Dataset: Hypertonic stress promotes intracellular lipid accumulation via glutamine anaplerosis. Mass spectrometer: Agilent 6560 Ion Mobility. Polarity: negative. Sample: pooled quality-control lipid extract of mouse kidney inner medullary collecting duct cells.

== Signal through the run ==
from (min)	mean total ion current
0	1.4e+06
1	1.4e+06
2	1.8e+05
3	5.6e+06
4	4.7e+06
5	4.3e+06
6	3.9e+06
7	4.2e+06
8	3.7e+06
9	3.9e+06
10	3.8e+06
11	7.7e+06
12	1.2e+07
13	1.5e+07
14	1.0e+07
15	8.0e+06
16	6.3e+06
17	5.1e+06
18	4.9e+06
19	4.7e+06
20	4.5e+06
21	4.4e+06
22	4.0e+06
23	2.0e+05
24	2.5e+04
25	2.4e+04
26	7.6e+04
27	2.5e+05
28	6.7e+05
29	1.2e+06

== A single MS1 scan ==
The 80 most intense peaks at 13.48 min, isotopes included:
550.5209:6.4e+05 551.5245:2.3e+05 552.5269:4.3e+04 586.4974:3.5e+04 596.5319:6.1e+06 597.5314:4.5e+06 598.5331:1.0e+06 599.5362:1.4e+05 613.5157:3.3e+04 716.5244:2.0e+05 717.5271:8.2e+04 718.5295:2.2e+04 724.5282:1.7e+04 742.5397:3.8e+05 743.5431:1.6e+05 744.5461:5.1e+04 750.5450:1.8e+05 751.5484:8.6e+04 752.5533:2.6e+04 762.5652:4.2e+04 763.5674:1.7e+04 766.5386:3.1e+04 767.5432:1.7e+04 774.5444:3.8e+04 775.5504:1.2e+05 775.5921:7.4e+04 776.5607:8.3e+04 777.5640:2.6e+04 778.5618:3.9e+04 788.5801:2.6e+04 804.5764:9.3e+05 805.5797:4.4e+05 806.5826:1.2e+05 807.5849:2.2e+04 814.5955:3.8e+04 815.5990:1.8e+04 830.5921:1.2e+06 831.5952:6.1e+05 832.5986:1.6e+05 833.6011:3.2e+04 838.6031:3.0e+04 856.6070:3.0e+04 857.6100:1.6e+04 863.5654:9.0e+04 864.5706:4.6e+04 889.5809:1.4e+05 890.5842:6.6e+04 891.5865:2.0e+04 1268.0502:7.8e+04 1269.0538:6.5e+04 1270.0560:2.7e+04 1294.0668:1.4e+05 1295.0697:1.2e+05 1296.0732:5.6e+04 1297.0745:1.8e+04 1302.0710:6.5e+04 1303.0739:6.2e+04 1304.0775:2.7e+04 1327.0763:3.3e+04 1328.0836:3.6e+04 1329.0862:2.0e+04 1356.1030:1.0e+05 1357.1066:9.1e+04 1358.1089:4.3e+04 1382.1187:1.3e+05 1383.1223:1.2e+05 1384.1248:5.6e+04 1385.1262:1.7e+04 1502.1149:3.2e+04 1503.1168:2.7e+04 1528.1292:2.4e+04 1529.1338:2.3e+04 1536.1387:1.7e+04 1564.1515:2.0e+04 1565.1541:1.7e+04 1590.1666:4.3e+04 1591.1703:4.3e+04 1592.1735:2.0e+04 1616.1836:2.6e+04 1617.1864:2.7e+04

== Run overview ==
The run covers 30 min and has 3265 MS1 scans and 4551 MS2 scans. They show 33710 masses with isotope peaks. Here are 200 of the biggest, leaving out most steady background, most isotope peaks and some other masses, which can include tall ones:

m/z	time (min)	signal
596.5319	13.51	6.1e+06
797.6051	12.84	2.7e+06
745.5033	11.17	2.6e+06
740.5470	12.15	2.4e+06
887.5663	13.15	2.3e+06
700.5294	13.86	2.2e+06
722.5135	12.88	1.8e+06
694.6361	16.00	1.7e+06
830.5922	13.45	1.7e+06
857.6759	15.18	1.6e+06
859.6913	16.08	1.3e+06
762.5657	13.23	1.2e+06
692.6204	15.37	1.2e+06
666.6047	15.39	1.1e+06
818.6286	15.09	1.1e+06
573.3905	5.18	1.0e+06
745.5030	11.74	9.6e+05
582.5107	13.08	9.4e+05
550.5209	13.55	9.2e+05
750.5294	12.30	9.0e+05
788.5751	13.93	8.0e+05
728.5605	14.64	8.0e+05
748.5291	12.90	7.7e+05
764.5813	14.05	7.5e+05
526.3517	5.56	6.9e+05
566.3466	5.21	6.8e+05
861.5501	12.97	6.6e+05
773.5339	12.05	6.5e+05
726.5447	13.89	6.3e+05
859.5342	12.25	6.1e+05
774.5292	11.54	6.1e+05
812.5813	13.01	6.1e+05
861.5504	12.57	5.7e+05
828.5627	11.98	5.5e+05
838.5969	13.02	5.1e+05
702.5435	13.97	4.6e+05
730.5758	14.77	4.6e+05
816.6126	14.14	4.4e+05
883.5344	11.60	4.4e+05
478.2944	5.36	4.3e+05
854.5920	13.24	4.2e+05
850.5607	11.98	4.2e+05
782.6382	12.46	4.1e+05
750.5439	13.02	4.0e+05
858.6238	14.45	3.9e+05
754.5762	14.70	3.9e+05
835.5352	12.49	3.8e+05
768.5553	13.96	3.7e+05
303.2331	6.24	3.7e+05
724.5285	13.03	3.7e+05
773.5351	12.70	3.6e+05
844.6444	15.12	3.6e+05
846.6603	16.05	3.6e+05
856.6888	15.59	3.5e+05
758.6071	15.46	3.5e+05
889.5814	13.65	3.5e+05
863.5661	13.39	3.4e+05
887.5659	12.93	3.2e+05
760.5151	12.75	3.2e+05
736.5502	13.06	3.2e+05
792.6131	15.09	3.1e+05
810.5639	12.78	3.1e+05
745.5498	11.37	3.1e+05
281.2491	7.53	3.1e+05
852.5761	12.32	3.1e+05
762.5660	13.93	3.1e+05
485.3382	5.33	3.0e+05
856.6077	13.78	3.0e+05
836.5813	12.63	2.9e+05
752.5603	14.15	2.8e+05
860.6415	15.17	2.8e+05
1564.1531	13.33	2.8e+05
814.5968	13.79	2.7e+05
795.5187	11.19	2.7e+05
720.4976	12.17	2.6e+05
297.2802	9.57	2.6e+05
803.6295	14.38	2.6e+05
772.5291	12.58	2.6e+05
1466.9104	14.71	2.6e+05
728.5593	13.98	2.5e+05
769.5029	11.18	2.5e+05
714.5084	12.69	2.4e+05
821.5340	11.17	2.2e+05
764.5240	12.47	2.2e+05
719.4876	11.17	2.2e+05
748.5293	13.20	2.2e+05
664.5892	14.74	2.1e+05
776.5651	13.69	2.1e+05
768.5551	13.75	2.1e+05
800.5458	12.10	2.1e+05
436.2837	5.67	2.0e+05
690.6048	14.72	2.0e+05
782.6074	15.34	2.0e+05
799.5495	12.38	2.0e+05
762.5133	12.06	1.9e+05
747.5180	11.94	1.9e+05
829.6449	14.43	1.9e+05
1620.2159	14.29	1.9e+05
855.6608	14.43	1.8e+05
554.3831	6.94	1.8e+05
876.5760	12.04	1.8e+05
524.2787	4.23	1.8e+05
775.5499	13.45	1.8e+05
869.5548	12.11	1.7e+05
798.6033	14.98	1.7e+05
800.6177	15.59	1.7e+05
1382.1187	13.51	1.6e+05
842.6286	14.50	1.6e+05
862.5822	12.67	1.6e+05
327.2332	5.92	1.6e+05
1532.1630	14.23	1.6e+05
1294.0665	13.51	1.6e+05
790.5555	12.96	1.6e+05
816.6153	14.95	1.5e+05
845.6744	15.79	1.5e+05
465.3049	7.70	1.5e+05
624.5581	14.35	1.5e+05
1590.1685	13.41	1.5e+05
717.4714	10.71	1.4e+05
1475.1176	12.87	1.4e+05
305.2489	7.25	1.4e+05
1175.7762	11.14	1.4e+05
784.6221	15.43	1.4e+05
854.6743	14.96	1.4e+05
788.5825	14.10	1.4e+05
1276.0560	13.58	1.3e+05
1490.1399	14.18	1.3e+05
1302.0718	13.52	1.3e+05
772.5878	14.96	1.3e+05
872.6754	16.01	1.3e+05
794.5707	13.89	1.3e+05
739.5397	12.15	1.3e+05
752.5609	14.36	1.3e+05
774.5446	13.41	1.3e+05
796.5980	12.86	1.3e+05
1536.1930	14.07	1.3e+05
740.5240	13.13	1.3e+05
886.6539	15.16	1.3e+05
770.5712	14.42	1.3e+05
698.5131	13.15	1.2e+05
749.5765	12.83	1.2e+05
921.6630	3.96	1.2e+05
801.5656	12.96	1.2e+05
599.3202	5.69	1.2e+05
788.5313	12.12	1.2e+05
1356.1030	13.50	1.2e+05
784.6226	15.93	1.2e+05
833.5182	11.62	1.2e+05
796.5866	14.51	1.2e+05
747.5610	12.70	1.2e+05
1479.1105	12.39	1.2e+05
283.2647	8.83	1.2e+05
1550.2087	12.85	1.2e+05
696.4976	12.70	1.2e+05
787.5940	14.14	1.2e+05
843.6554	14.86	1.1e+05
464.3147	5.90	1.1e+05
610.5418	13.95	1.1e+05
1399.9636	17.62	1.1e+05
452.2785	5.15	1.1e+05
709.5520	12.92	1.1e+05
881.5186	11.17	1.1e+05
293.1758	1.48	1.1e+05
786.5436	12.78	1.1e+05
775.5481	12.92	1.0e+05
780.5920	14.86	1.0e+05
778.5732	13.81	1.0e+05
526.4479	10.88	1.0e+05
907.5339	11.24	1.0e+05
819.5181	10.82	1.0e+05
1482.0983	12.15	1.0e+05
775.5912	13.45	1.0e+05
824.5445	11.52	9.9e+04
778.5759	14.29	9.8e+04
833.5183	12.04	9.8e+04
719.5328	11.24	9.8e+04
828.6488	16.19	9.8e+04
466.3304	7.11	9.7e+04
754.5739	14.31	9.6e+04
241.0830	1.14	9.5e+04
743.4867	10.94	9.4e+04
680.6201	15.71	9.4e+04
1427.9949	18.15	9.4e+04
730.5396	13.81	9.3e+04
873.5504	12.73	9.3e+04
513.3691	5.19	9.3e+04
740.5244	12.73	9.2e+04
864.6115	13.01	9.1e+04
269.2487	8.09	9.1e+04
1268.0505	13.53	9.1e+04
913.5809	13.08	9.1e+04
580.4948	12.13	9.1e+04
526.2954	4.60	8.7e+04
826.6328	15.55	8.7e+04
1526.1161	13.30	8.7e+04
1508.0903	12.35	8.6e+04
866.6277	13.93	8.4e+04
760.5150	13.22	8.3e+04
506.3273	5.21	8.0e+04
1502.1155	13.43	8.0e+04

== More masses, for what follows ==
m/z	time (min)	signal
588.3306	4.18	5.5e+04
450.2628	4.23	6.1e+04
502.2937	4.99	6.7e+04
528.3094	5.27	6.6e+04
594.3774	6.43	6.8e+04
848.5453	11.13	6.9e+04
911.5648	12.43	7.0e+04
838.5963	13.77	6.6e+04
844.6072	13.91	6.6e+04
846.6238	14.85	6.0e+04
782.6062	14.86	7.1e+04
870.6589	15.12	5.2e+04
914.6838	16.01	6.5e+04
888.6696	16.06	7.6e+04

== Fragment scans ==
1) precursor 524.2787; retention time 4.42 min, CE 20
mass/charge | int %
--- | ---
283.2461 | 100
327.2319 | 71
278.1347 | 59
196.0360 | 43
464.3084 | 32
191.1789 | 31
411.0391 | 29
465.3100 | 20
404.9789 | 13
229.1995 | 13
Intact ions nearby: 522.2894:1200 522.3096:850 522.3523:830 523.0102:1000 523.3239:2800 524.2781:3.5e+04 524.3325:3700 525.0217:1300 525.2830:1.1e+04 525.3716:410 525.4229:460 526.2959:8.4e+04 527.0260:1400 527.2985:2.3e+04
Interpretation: Fragments are those of a lysophosphatidylethanolamine. Mass fits LPE 22:6, C27H44NO7P, as [M-H]-.
Peaks:
  m/z 327.2319 C22H31O2- (loss of C5H12NO5P)

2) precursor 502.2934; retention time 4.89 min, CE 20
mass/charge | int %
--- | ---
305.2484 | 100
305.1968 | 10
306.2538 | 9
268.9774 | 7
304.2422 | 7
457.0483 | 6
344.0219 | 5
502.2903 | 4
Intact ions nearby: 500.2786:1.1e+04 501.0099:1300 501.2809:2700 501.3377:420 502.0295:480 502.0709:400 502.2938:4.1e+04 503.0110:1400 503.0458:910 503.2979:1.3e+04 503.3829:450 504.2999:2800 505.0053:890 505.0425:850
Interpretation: Probably LPE 20:3, C25H46NO7P, as [M-H]-.
Peaks:
  m/z 502.2903 C25H45NO7P- precursor
  m/z 305.2484 C20H33O2- (loss of C5H12NO5P)

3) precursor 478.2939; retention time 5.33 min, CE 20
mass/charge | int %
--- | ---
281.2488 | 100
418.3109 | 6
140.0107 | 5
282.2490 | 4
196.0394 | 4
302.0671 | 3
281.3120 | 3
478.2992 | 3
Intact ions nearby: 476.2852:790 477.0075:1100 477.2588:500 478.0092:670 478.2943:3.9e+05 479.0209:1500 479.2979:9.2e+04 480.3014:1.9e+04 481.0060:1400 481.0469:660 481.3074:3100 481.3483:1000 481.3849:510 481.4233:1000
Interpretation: Fragments are those of a lysophosphatidylethanolamine. Mass fits LPE 18:1, C23H46NO7P, as [M-H]-.
Peaks:
  m/z 140.0107 C2H7NO4P-

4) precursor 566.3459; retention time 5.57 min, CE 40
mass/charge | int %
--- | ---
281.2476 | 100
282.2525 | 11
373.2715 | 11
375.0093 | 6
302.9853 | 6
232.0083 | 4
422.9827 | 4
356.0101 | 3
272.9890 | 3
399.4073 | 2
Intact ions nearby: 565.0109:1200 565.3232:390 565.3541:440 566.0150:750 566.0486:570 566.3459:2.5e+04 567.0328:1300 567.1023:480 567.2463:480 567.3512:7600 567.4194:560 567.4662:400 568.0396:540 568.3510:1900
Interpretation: Lipid LPC 18:1 (C26H52NO7P, [M+HCOO]-); chains and positions are not fixed.
Peaks:
  m/z 281.2476 C18H33O2-

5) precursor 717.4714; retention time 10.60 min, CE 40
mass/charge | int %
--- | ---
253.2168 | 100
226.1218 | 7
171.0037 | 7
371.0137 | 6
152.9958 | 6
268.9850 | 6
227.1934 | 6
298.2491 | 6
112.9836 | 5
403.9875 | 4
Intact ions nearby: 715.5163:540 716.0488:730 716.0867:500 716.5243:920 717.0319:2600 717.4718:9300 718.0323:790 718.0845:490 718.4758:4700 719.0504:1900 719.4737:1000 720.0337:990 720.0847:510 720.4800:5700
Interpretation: PG 16:1_16:1, C38H71O10P, [M-H]-; phosphatidylglycerol (or its isomer BMP) by its class-specific fragments. Chain lengths come from the fragments; sn-positions and double-bond positions are open.
Peaks:
  m/z 268.9850 C10H6O7P-
  m/z 253.2168 C16H29O2-
  m/z 152.9958 C3H6O5P-

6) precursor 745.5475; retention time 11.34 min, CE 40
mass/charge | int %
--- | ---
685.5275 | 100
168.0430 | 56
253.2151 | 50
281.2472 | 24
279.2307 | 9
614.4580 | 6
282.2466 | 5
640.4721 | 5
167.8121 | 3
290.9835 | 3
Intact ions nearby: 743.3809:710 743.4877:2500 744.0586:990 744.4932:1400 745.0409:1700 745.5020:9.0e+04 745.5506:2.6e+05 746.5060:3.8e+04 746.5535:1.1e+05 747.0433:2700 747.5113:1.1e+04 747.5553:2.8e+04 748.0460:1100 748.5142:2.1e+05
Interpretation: SM 34:2;O2, C39H77N2O6P, [M+HCOO]-; sphingomyelin by its class-specific fragments.
Peaks:
  m/z 685.5275 C38H74N2O6P- (loss of C2H4O2)
  m/z 281.2472 C18H33O2-
  m/z 168.0430 C4H11NO4P-

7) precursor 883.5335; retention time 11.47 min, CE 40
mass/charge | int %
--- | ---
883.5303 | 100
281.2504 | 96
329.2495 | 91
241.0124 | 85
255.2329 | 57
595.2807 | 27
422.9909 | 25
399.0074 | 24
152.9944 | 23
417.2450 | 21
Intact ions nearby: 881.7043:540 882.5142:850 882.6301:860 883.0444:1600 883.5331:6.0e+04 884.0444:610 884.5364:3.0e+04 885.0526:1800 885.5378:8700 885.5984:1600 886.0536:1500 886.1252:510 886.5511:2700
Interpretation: PI 16:0_22:5, C47H81O13P, [M-H]-; phosphatidylinositol by its class-specific fragments.
Peaks:
  m/z 883.5303 C47H80O13P- precursor
  m/z 255.2329 C16H31O2-
  m/z 152.9944 C3H6O5P-

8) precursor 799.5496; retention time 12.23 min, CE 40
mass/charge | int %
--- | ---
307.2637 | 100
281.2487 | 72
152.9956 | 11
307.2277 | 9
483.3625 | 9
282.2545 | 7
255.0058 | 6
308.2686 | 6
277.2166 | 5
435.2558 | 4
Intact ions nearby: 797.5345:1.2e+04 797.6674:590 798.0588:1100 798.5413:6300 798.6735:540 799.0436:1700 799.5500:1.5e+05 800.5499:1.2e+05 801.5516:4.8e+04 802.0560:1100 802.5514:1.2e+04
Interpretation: The fragments point to phosphatidylglycerol (or its isomer BMP): PG 18:1_20:2, C44H81O10P, [M-H]-. Double-bond positions are not determined.
Peaks:
  m/z 307.2637 C20H35O2-
  m/z 307.2277 C19H31O3-
  m/z 281.2487 C18H33O2-
  m/z 277.2166 C18H29O2-
  m/z 255.0058 C10H8O6P-
  m/z 152.9956 C3H6O5P-

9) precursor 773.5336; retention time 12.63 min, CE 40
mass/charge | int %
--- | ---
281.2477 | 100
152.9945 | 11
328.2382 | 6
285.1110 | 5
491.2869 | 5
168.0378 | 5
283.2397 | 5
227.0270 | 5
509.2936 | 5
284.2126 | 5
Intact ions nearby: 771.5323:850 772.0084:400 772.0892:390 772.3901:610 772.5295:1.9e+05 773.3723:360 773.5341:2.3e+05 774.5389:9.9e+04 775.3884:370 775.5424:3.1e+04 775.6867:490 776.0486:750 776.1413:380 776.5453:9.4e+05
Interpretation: PG 18:1_18:1, C42H79O10P, [M-H]-; phosphatidylglycerol (or its isomer BMP) by its class-specific fragments.
Peaks:
  m/z 285.1110 C10H22O7P-
  m/z 281.2477 C18H33O2-
  m/z 152.9945 C3H6O5P-

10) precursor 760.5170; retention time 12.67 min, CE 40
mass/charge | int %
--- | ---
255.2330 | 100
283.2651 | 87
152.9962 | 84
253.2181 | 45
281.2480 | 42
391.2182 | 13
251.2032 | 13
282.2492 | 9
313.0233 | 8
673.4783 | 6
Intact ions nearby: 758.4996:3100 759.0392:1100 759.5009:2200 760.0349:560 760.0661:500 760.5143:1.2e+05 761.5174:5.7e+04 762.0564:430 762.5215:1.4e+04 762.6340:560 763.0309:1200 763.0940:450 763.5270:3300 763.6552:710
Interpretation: Fragments are those of a phosphatidylserine. Mass fits PS 34:1, C40H76NO10P, as [M-H]-.
Peaks:
  m/z 673.4783 C37H70O8P- (loss of C3H5NO2)
  m/z 281.2480 C18H33O2-
  m/z 255.2330 C16H31O2-
  m/z 152.9962 C3H6O5P-

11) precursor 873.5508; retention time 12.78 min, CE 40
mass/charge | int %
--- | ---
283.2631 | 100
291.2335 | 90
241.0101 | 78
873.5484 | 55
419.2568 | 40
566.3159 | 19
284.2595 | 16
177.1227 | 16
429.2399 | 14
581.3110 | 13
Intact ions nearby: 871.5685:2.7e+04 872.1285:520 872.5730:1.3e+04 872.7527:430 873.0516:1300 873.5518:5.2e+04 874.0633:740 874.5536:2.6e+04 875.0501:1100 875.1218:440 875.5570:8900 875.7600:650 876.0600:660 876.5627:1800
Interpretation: Fragments are those of a phosphatidylinositol. Mass fits PI 18:0_19:3, C46H83O13P, as [M-H]-.
Peaks:
  m/z 873.5484 C46H82O13P- precursor
  m/z 429.2399 C22H38O6P-
  m/z 283.2631 C18H35O2-

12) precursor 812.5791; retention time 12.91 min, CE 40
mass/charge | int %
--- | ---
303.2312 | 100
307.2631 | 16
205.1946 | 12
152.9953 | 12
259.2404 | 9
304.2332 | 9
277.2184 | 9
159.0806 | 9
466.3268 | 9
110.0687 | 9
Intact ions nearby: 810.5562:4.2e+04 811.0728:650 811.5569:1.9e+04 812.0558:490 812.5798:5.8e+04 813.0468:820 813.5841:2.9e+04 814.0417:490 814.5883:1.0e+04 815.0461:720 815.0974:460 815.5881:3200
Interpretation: Tentatively the lipid PC O-36:4 (C44H82NO7P, [M+HCOO]-).
Peaks:
  m/z 307.2631 C20H35O2-
  m/z 303.2312 C20H31O2-
  m/z 205.1946 C15H25-
  m/z 159.0806 C11H11O-
  m/z 152.9953 C3H6O5P-

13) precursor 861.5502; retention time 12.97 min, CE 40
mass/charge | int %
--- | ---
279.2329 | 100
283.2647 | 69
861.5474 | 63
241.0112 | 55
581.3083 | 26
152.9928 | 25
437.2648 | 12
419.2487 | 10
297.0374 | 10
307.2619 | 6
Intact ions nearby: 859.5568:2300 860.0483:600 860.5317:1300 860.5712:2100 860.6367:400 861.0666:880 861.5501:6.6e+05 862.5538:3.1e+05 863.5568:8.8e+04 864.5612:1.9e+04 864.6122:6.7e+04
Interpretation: [M-H]- of PI 18:0_18:2, C45H83O13P (rule-based lipid annotation).
Peaks:
  m/z 861.5474 C45H82O13P- precursor
  m/z 581.3083 C27H50O11P-
  m/z 437.2648 C21H42O7P-
  m/z 297.0374 C9H14O9P-
  m/z 279.2329 C18H31O2-
  m/z 241.0112 C6H10O8P-

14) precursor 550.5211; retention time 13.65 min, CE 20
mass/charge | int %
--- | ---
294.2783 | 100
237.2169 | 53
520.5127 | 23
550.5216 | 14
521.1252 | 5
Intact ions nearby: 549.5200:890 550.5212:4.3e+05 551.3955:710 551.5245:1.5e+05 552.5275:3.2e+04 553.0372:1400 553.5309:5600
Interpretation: Probably Cer 35:1;O2, C35H69NO3, as [M-H]-.
Peaks:
  m/z 550.5216 C35H68NO3- precursor
  m/z 294.2783 C19H36NO-

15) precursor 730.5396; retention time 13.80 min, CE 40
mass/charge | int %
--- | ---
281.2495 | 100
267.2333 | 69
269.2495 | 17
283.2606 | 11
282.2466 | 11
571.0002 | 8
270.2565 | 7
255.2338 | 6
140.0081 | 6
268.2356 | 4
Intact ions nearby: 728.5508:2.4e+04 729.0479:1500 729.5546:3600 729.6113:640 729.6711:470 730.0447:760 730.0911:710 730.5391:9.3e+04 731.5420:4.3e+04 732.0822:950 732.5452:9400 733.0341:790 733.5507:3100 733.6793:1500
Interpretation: phosphatidylethanolamine; PE 17:0_18:1; C40H78NO8P; [M-H]-.

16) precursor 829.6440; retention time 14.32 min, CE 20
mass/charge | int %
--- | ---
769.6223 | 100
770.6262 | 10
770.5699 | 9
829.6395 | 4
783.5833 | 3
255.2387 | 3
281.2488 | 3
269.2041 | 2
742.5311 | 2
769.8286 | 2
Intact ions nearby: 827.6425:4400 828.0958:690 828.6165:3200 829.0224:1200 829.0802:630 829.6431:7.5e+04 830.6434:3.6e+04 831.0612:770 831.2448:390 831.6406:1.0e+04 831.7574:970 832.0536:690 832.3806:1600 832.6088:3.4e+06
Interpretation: Lipid: SM 40:2;O2 (C45H89N2O6P, [M+HCOO]-). Only the total of carbons and double bonds is known.
Peaks:
  m/z 829.6395 C46H90N2O8P- precursor
  m/z 770.5699 C43H81NO8P- (loss of C3H9N)
  m/z 769.6223 C44H86N2O6P- (loss of C2H4O2)

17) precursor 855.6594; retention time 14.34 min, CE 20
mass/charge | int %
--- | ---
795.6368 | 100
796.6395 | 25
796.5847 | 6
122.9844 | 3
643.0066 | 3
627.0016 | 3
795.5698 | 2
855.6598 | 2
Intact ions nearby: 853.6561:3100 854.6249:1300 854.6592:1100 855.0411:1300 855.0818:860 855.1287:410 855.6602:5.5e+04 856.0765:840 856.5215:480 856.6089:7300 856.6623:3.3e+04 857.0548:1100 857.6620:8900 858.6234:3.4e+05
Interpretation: Lipid SM 42:3;O2 (C47H91N2O6P, [M+HCOO]-); chains and positions are not fixed.
Peaks:
  m/z 855.6598 C48H92N2O8P- precursor
  m/z 796.5847 C45H83NO8P- (loss of C3H9N)
  m/z 795.6368 C46H88N2O6P- (loss of C2H4O2)

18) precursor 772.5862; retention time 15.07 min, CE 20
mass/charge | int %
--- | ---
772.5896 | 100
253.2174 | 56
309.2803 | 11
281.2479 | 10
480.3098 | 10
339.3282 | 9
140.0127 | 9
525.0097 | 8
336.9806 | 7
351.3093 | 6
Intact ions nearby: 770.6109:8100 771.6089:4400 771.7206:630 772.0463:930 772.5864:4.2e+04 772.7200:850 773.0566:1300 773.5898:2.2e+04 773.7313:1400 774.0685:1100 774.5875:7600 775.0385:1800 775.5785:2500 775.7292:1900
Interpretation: phosphatidylethanolamine; PE 38:1; C43H84NO8P; [M-H]-.
Peaks:
  m/z 772.5896 C43H83NO8P- precursor
  m/z 480.3098 C23H47NO7P-
  m/z 281.2479 C18H33O2-
  m/z 253.2174 C16H29O2-

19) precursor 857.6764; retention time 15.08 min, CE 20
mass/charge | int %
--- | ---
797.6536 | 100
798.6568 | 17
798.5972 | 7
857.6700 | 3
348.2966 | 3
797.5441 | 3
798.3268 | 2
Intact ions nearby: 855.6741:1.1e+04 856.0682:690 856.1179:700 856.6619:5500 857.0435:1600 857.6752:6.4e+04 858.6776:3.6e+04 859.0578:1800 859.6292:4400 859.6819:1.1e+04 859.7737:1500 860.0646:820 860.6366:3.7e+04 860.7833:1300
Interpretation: [M+HCOO]- of SM 42:2;O2, C47H93N2O6P (rule-based lipid annotation).
Peaks:
  m/z 857.6700 C48H94N2O8P- precursor
  m/z 798.5972 C45H85NO8P- (loss of C3H9N)
  m/z 797.6536 C46H90N2O6P- (loss of C2H4O2)

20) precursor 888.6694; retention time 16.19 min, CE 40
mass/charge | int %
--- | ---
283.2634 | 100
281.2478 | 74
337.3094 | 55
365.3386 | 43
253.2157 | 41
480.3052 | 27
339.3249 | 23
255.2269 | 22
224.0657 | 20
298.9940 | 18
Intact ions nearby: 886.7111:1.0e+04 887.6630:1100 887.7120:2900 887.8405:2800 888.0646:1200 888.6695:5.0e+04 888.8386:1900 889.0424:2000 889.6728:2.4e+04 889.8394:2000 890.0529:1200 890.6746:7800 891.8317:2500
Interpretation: phosphatidylcholine; PC 40:1; C48H94NO8P; [M+HCOO]-. Sum composition; the individual chains are not resolved.
Peaks:
  m/z 339.3249 C22H43O2-
  m/z 337.3094 C22H41O2-
  m/z 283.2634 C18H35O2-
  m/z 281.2478 C18H33O2-
  m/z 253.2157 C16H29O2-

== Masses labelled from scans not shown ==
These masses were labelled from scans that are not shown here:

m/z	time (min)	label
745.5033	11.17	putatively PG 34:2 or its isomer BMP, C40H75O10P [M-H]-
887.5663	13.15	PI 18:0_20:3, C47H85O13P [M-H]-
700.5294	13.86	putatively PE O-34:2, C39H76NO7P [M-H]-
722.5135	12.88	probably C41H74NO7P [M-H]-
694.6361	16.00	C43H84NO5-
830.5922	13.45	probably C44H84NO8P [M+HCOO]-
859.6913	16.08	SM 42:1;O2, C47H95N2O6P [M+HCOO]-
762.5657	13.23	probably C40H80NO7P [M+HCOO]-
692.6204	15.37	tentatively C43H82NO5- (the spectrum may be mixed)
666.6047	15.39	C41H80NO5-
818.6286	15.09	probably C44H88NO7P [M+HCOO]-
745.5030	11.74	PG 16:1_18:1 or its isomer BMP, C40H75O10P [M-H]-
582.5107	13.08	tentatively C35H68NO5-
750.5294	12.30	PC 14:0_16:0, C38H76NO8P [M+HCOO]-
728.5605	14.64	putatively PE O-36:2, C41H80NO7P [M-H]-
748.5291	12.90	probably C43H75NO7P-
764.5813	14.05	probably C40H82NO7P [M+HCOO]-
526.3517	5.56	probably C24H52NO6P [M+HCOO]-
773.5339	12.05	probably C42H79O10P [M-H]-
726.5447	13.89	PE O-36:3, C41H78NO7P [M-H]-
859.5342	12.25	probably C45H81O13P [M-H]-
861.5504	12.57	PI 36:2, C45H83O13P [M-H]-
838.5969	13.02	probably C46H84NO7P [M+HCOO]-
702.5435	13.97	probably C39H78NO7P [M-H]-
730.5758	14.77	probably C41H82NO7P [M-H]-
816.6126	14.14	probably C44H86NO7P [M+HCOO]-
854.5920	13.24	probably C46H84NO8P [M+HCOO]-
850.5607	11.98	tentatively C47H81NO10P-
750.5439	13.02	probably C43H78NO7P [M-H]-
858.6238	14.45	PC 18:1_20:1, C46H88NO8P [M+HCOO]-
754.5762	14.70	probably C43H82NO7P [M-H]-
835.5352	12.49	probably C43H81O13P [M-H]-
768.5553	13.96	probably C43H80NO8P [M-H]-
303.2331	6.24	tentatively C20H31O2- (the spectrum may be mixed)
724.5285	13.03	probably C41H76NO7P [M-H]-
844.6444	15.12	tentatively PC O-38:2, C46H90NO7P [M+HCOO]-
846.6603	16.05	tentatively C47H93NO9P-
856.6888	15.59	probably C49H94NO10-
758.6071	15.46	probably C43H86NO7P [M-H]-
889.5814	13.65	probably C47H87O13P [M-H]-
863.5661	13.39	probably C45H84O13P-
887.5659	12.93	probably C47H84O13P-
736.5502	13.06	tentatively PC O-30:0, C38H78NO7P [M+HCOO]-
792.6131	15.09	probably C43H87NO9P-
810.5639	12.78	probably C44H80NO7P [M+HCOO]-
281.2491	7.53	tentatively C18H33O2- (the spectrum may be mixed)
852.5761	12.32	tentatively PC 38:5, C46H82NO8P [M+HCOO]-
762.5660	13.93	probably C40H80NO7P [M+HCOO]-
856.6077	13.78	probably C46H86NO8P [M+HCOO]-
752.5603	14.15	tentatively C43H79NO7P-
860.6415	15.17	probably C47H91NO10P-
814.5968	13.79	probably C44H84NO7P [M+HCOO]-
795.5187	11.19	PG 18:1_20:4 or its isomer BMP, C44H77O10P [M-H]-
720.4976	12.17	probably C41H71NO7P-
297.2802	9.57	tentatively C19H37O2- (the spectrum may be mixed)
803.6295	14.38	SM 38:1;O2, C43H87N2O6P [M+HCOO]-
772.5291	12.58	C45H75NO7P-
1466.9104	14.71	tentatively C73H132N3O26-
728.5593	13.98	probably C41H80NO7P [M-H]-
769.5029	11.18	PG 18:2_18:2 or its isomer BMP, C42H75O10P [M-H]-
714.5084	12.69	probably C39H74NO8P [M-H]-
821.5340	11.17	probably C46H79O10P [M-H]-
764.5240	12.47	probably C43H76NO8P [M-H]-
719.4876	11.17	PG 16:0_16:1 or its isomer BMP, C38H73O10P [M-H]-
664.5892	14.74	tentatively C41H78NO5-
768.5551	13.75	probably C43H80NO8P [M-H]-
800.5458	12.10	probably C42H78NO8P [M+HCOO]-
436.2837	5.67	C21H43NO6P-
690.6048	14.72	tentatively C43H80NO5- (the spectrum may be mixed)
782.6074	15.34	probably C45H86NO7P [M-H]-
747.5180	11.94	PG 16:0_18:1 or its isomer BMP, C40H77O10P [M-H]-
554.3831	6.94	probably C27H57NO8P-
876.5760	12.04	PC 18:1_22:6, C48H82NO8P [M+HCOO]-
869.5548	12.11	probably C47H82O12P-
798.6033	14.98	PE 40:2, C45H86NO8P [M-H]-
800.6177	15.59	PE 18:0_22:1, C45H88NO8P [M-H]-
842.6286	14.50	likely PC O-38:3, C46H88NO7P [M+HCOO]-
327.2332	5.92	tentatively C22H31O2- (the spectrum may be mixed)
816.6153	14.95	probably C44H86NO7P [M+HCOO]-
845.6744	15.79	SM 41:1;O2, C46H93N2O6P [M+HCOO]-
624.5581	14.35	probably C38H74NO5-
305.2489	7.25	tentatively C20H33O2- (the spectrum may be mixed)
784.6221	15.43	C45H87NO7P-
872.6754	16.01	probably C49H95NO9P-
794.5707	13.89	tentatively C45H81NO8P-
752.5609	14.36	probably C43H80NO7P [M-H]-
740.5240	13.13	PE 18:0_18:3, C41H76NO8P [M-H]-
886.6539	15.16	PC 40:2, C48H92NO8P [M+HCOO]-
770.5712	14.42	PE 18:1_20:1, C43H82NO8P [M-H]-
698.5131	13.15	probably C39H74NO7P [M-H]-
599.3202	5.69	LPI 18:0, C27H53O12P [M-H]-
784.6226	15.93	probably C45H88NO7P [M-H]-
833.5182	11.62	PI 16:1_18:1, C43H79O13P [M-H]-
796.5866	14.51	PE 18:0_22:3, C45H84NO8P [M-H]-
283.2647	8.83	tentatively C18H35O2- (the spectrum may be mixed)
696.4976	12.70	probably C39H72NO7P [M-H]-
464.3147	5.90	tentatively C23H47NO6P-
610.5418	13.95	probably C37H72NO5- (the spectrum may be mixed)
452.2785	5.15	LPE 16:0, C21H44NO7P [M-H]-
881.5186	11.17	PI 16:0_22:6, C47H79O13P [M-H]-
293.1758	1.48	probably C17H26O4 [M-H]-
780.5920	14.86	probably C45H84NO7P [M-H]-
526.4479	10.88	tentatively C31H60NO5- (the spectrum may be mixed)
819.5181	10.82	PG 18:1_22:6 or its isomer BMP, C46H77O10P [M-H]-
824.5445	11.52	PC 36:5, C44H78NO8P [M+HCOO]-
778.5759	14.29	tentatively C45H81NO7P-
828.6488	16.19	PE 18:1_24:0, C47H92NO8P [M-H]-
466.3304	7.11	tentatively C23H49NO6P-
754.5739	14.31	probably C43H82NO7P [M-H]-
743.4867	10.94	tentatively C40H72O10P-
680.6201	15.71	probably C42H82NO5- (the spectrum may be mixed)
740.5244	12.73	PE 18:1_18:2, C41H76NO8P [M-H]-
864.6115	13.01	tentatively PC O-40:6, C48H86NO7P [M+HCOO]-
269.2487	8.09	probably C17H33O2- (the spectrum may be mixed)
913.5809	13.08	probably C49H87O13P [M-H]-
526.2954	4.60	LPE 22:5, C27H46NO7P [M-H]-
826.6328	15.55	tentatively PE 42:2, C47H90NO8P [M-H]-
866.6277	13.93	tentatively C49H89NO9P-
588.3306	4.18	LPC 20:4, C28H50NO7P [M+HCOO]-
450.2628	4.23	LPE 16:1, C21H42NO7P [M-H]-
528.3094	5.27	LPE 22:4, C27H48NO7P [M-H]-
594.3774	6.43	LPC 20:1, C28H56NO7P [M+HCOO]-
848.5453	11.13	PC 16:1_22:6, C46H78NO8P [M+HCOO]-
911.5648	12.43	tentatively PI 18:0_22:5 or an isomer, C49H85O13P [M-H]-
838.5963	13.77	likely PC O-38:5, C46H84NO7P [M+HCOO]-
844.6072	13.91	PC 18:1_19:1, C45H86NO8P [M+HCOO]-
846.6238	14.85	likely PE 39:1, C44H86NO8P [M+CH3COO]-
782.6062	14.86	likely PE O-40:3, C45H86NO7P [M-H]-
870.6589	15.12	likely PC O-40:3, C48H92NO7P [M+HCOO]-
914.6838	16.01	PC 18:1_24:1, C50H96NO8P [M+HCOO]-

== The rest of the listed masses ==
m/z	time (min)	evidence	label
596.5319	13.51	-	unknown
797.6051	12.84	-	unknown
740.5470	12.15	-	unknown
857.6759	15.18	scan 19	SM 42:2;O2, C47H93N2O6P [M+HCOO]-
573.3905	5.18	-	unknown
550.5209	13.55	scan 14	likely Cer 35:1;O2, C35H69NO3 [M-H]-
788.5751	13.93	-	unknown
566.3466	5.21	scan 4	LPC 18:1, C26H52NO7P [M+HCOO]-
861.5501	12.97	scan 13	PI 18:0_18:2, C45H83O13P [M-H]-
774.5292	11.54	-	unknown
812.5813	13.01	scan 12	tentatively PC O-36:4, C44H82NO7P [M+HCOO]-
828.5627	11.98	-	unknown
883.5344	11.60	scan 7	PI 16:0_22:5, C47H81O13P [M-H]-
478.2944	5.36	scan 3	LPE 18:1, C23H46NO7P [M-H]-
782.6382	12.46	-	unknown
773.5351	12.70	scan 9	PG 18:1_18:1 or its isomer BMP, C42H79O10P [M-H]-
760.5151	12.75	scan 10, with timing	PS 34:1, C40H76NO10P [M-H]-, though it may just be [M+HCOO]- of the molecule that gives 714.5084 (C39H74NO8P)
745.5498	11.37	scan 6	SM 34:2;O2, C39H77N2O6P [M+HCOO]-
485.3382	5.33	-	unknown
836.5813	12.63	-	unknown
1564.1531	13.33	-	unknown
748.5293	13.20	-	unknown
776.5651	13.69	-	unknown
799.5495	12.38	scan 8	PG 18:1_20:2 or its isomer BMP, C44H81O10P [M-H]-
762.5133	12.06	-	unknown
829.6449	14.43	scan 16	SM 40:2;O2, C45H89N2O6P [M+HCOO]-
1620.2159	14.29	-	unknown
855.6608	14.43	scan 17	SM 42:3;O2, C47H91N2O6P [M+HCOO]-
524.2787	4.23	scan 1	LPE 22:6, C27H44NO7P [M-H]-
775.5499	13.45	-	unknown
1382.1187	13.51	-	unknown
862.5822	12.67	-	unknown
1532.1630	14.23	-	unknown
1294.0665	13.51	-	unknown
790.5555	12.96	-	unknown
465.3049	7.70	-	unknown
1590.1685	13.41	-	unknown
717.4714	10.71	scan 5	PG 16:1_16:1 or its isomer BMP, C38H71O10P [M-H]-
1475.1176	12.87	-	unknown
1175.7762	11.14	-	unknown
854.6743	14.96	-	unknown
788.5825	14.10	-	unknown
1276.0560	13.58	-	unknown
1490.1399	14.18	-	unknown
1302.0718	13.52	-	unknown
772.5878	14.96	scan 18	PE 38:1, C43H84NO8P [M-H]-
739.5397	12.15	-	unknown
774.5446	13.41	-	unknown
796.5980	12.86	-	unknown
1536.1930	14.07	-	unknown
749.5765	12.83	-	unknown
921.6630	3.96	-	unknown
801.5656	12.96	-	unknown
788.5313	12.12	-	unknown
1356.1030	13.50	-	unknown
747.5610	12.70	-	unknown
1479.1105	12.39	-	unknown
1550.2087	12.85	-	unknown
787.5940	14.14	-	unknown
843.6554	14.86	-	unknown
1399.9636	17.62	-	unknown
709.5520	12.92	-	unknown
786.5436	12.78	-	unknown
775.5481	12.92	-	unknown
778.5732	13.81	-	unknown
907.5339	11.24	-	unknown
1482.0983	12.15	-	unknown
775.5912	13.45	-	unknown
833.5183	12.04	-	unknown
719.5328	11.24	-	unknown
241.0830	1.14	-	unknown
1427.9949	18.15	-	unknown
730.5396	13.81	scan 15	PE 17:0_18:1, C40H78NO8P [M-H]-
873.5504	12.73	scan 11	PI 18:0_19:3, C46H83O13P [M-H]-
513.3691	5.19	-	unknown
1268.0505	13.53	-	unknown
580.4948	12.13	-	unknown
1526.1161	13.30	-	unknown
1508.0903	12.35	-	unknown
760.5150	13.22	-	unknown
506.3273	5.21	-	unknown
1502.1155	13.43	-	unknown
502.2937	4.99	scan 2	likely LPE 20:3, C25H46NO7P [M-H]-
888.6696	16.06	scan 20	PC 40:1, C48H94NO8P [M+HCOO]-

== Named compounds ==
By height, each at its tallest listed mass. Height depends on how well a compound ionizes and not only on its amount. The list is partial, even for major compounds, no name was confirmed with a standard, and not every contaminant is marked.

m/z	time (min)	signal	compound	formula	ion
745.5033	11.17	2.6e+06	putatively PG 34:2 or its isomer BMP	C40H75O10P	[M-H]-
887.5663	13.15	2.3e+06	PI 18:0_20:3	C47H85O13P	[M-H]-
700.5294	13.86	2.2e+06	putatively PE O-34:2	C39H76NO7P	[M-H]-
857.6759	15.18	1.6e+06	SM 42:2;O2	C47H93N2O6P	[M+HCOO]-
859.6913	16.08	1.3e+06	SM 42:1;O2	C47H95N2O6P	[M+HCOO]-
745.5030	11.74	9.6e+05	PG 16:1_18:1 or its isomer BMP	C40H75O10P	[M-H]-
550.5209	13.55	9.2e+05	likely Cer 35:1;O2	C35H69NO3	[M-H]-
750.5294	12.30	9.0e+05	PC 14:0_16:0	C38H76NO8P	[M+HCOO]-
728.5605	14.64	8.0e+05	putatively PE O-36:2	C41H80NO7P	[M-H]-
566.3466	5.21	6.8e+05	LPC 18:1	C26H52NO7P	[M+HCOO]-
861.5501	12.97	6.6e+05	PI 18:0_18:2	C45H83O13P	[M-H]-
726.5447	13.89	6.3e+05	PE O-36:3	C41H78NO7P	[M-H]-
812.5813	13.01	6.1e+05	tentatively PC O-36:4	C44H82NO7P	[M+HCOO]-
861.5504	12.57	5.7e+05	PI 36:2	C45H83O13P	[M-H]-
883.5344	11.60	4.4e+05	PI 16:0_22:5	C47H81O13P	[M-H]-
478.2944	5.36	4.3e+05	LPE 18:1	C23H46NO7P	[M-H]-
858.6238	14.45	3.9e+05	PC 18:1_20:1	C46H88NO8P	[M+HCOO]-
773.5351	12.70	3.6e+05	PG 18:1_18:1 or its isomer BMP	C42H79O10P	[M-H]-
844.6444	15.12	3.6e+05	tentatively PC O-38:2	C46H90NO7P	[M+HCOO]-
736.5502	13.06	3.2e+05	tentatively PC O-30:0	C38H78NO7P	[M+HCOO]-
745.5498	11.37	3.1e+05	SM 34:2;O2	C39H77N2O6P	[M+HCOO]-
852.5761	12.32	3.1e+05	tentatively PC 38:5	C46H82NO8P	[M+HCOO]-
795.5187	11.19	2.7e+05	PG 18:1_20:4 or its isomer BMP	C44H77O10P	[M-H]-
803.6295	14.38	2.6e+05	SM 38:1;O2	C43H87N2O6P	[M+HCOO]-
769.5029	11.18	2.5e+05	PG 18:2_18:2 or its isomer BMP	C42H75O10P	[M-H]-
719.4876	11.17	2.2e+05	PG 16:0_16:1 or its isomer BMP	C38H73O10P	[M-H]-
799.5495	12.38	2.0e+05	PG 18:1_20:2 or its isomer BMP	C44H81O10P	[M-H]-
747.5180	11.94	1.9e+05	PG 16:0_18:1 or its isomer BMP	C40H77O10P	[M-H]-
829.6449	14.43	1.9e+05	SM 40:2;O2	C45H89N2O6P	[M+HCOO]-
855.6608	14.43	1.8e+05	SM 42:3;O2	C47H91N2O6P	[M+HCOO]-
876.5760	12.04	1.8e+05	PC 18:1_22:6	C48H82NO8P	[M+HCOO]-
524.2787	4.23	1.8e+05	LPE 22:6	C27H44NO7P	[M-H]-
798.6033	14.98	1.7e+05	PE 40:2	C45H86NO8P	[M-H]-
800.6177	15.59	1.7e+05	PE 18:0_22:1	C45H88NO8P	[M-H]-
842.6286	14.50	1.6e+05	likely PC O-38:3	C46H88NO7P	[M+HCOO]-
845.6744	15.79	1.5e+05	SM 41:1;O2	C46H93N2O6P	[M+HCOO]-
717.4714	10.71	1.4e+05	PG 16:1_16:1 or its isomer BMP	C38H71O10P	[M-H]-
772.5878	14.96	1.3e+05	PE 38:1	C43H84NO8P	[M-H]-
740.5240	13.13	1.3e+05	PE 18:0_18:3	C41H76NO8P	[M-H]-
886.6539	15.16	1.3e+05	PC 40:2	C48H92NO8P	[M+HCOO]-
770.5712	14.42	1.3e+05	PE 18:1_20:1	C43H82NO8P	[M-H]-
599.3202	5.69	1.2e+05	LPI 18:0	C27H53O12P	[M-H]-
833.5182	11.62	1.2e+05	PI 16:1_18:1	C43H79O13P	[M-H]-
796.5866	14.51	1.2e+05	PE 18:0_22:3	C45H84NO8P	[M-H]-
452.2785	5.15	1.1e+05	LPE 16:0	C21H44NO7P	[M-H]-
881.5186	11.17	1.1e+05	PI 16:0_22:6	C47H79O13P	[M-H]-
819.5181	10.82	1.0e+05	PG 18:1_22:6 or its isomer BMP	C46H77O10P	[M-H]-
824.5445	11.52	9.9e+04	PC 36:5	C44H78NO8P	[M+HCOO]-
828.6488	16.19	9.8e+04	PE 18:1_24:0	C47H92NO8P	[M-H]-
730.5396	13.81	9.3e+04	PE 17:0_18:1	C40H78NO8P	[M-H]-
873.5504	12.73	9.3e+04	PI 18:0_19:3	C46H83O13P	[M-H]-
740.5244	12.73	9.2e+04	PE 18:1_18:2	C41H76NO8P	[M-H]-
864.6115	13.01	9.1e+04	tentatively PC O-40:6	C48H86NO7P	[M+HCOO]-
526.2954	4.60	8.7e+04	LPE 22:5	C27H46NO7P	[M-H]-
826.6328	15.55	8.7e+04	tentatively PE 42:2	C47H90NO8P	[M-H]-
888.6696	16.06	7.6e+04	PC 40:1	C48H94NO8P	[M+HCOO]-
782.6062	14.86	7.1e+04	likely PE O-40:3	C45H86NO7P	[M-H]-
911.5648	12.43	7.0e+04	tentatively PI 18:0_22:5 or an isomer	C49H85O13P	[M-H]-
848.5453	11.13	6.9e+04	PC 16:1_22:6	C46H78NO8P	[M+HCOO]-
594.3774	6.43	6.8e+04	LPC 20:1	C28H56NO7P	[M+HCOO]-
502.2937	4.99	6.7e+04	likely LPE 20:3	C25H46NO7P	[M-H]-
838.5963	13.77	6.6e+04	likely PC O-38:5	C46H84NO7P	[M+HCOO]-
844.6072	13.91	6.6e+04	PC 18:1_19:1	C45H86NO8P	[M+HCOO]-
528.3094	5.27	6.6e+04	LPE 22:4	C27H48NO7P	[M-H]-
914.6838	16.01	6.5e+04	PC 18:1_24:1	C50H96NO8P	[M+HCOO]-
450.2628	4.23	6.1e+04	LPE 16:1	C21H42NO7P	[M-H]-
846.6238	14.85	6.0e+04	likely PE 39:1	C44H86NO8P	[M+CH3COO]-
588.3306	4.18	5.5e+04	LPC 20:4	C28H50NO7P	[M+HCOO]-
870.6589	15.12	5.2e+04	likely PC O-40:3	C48H92NO7P	[M+HCOO]-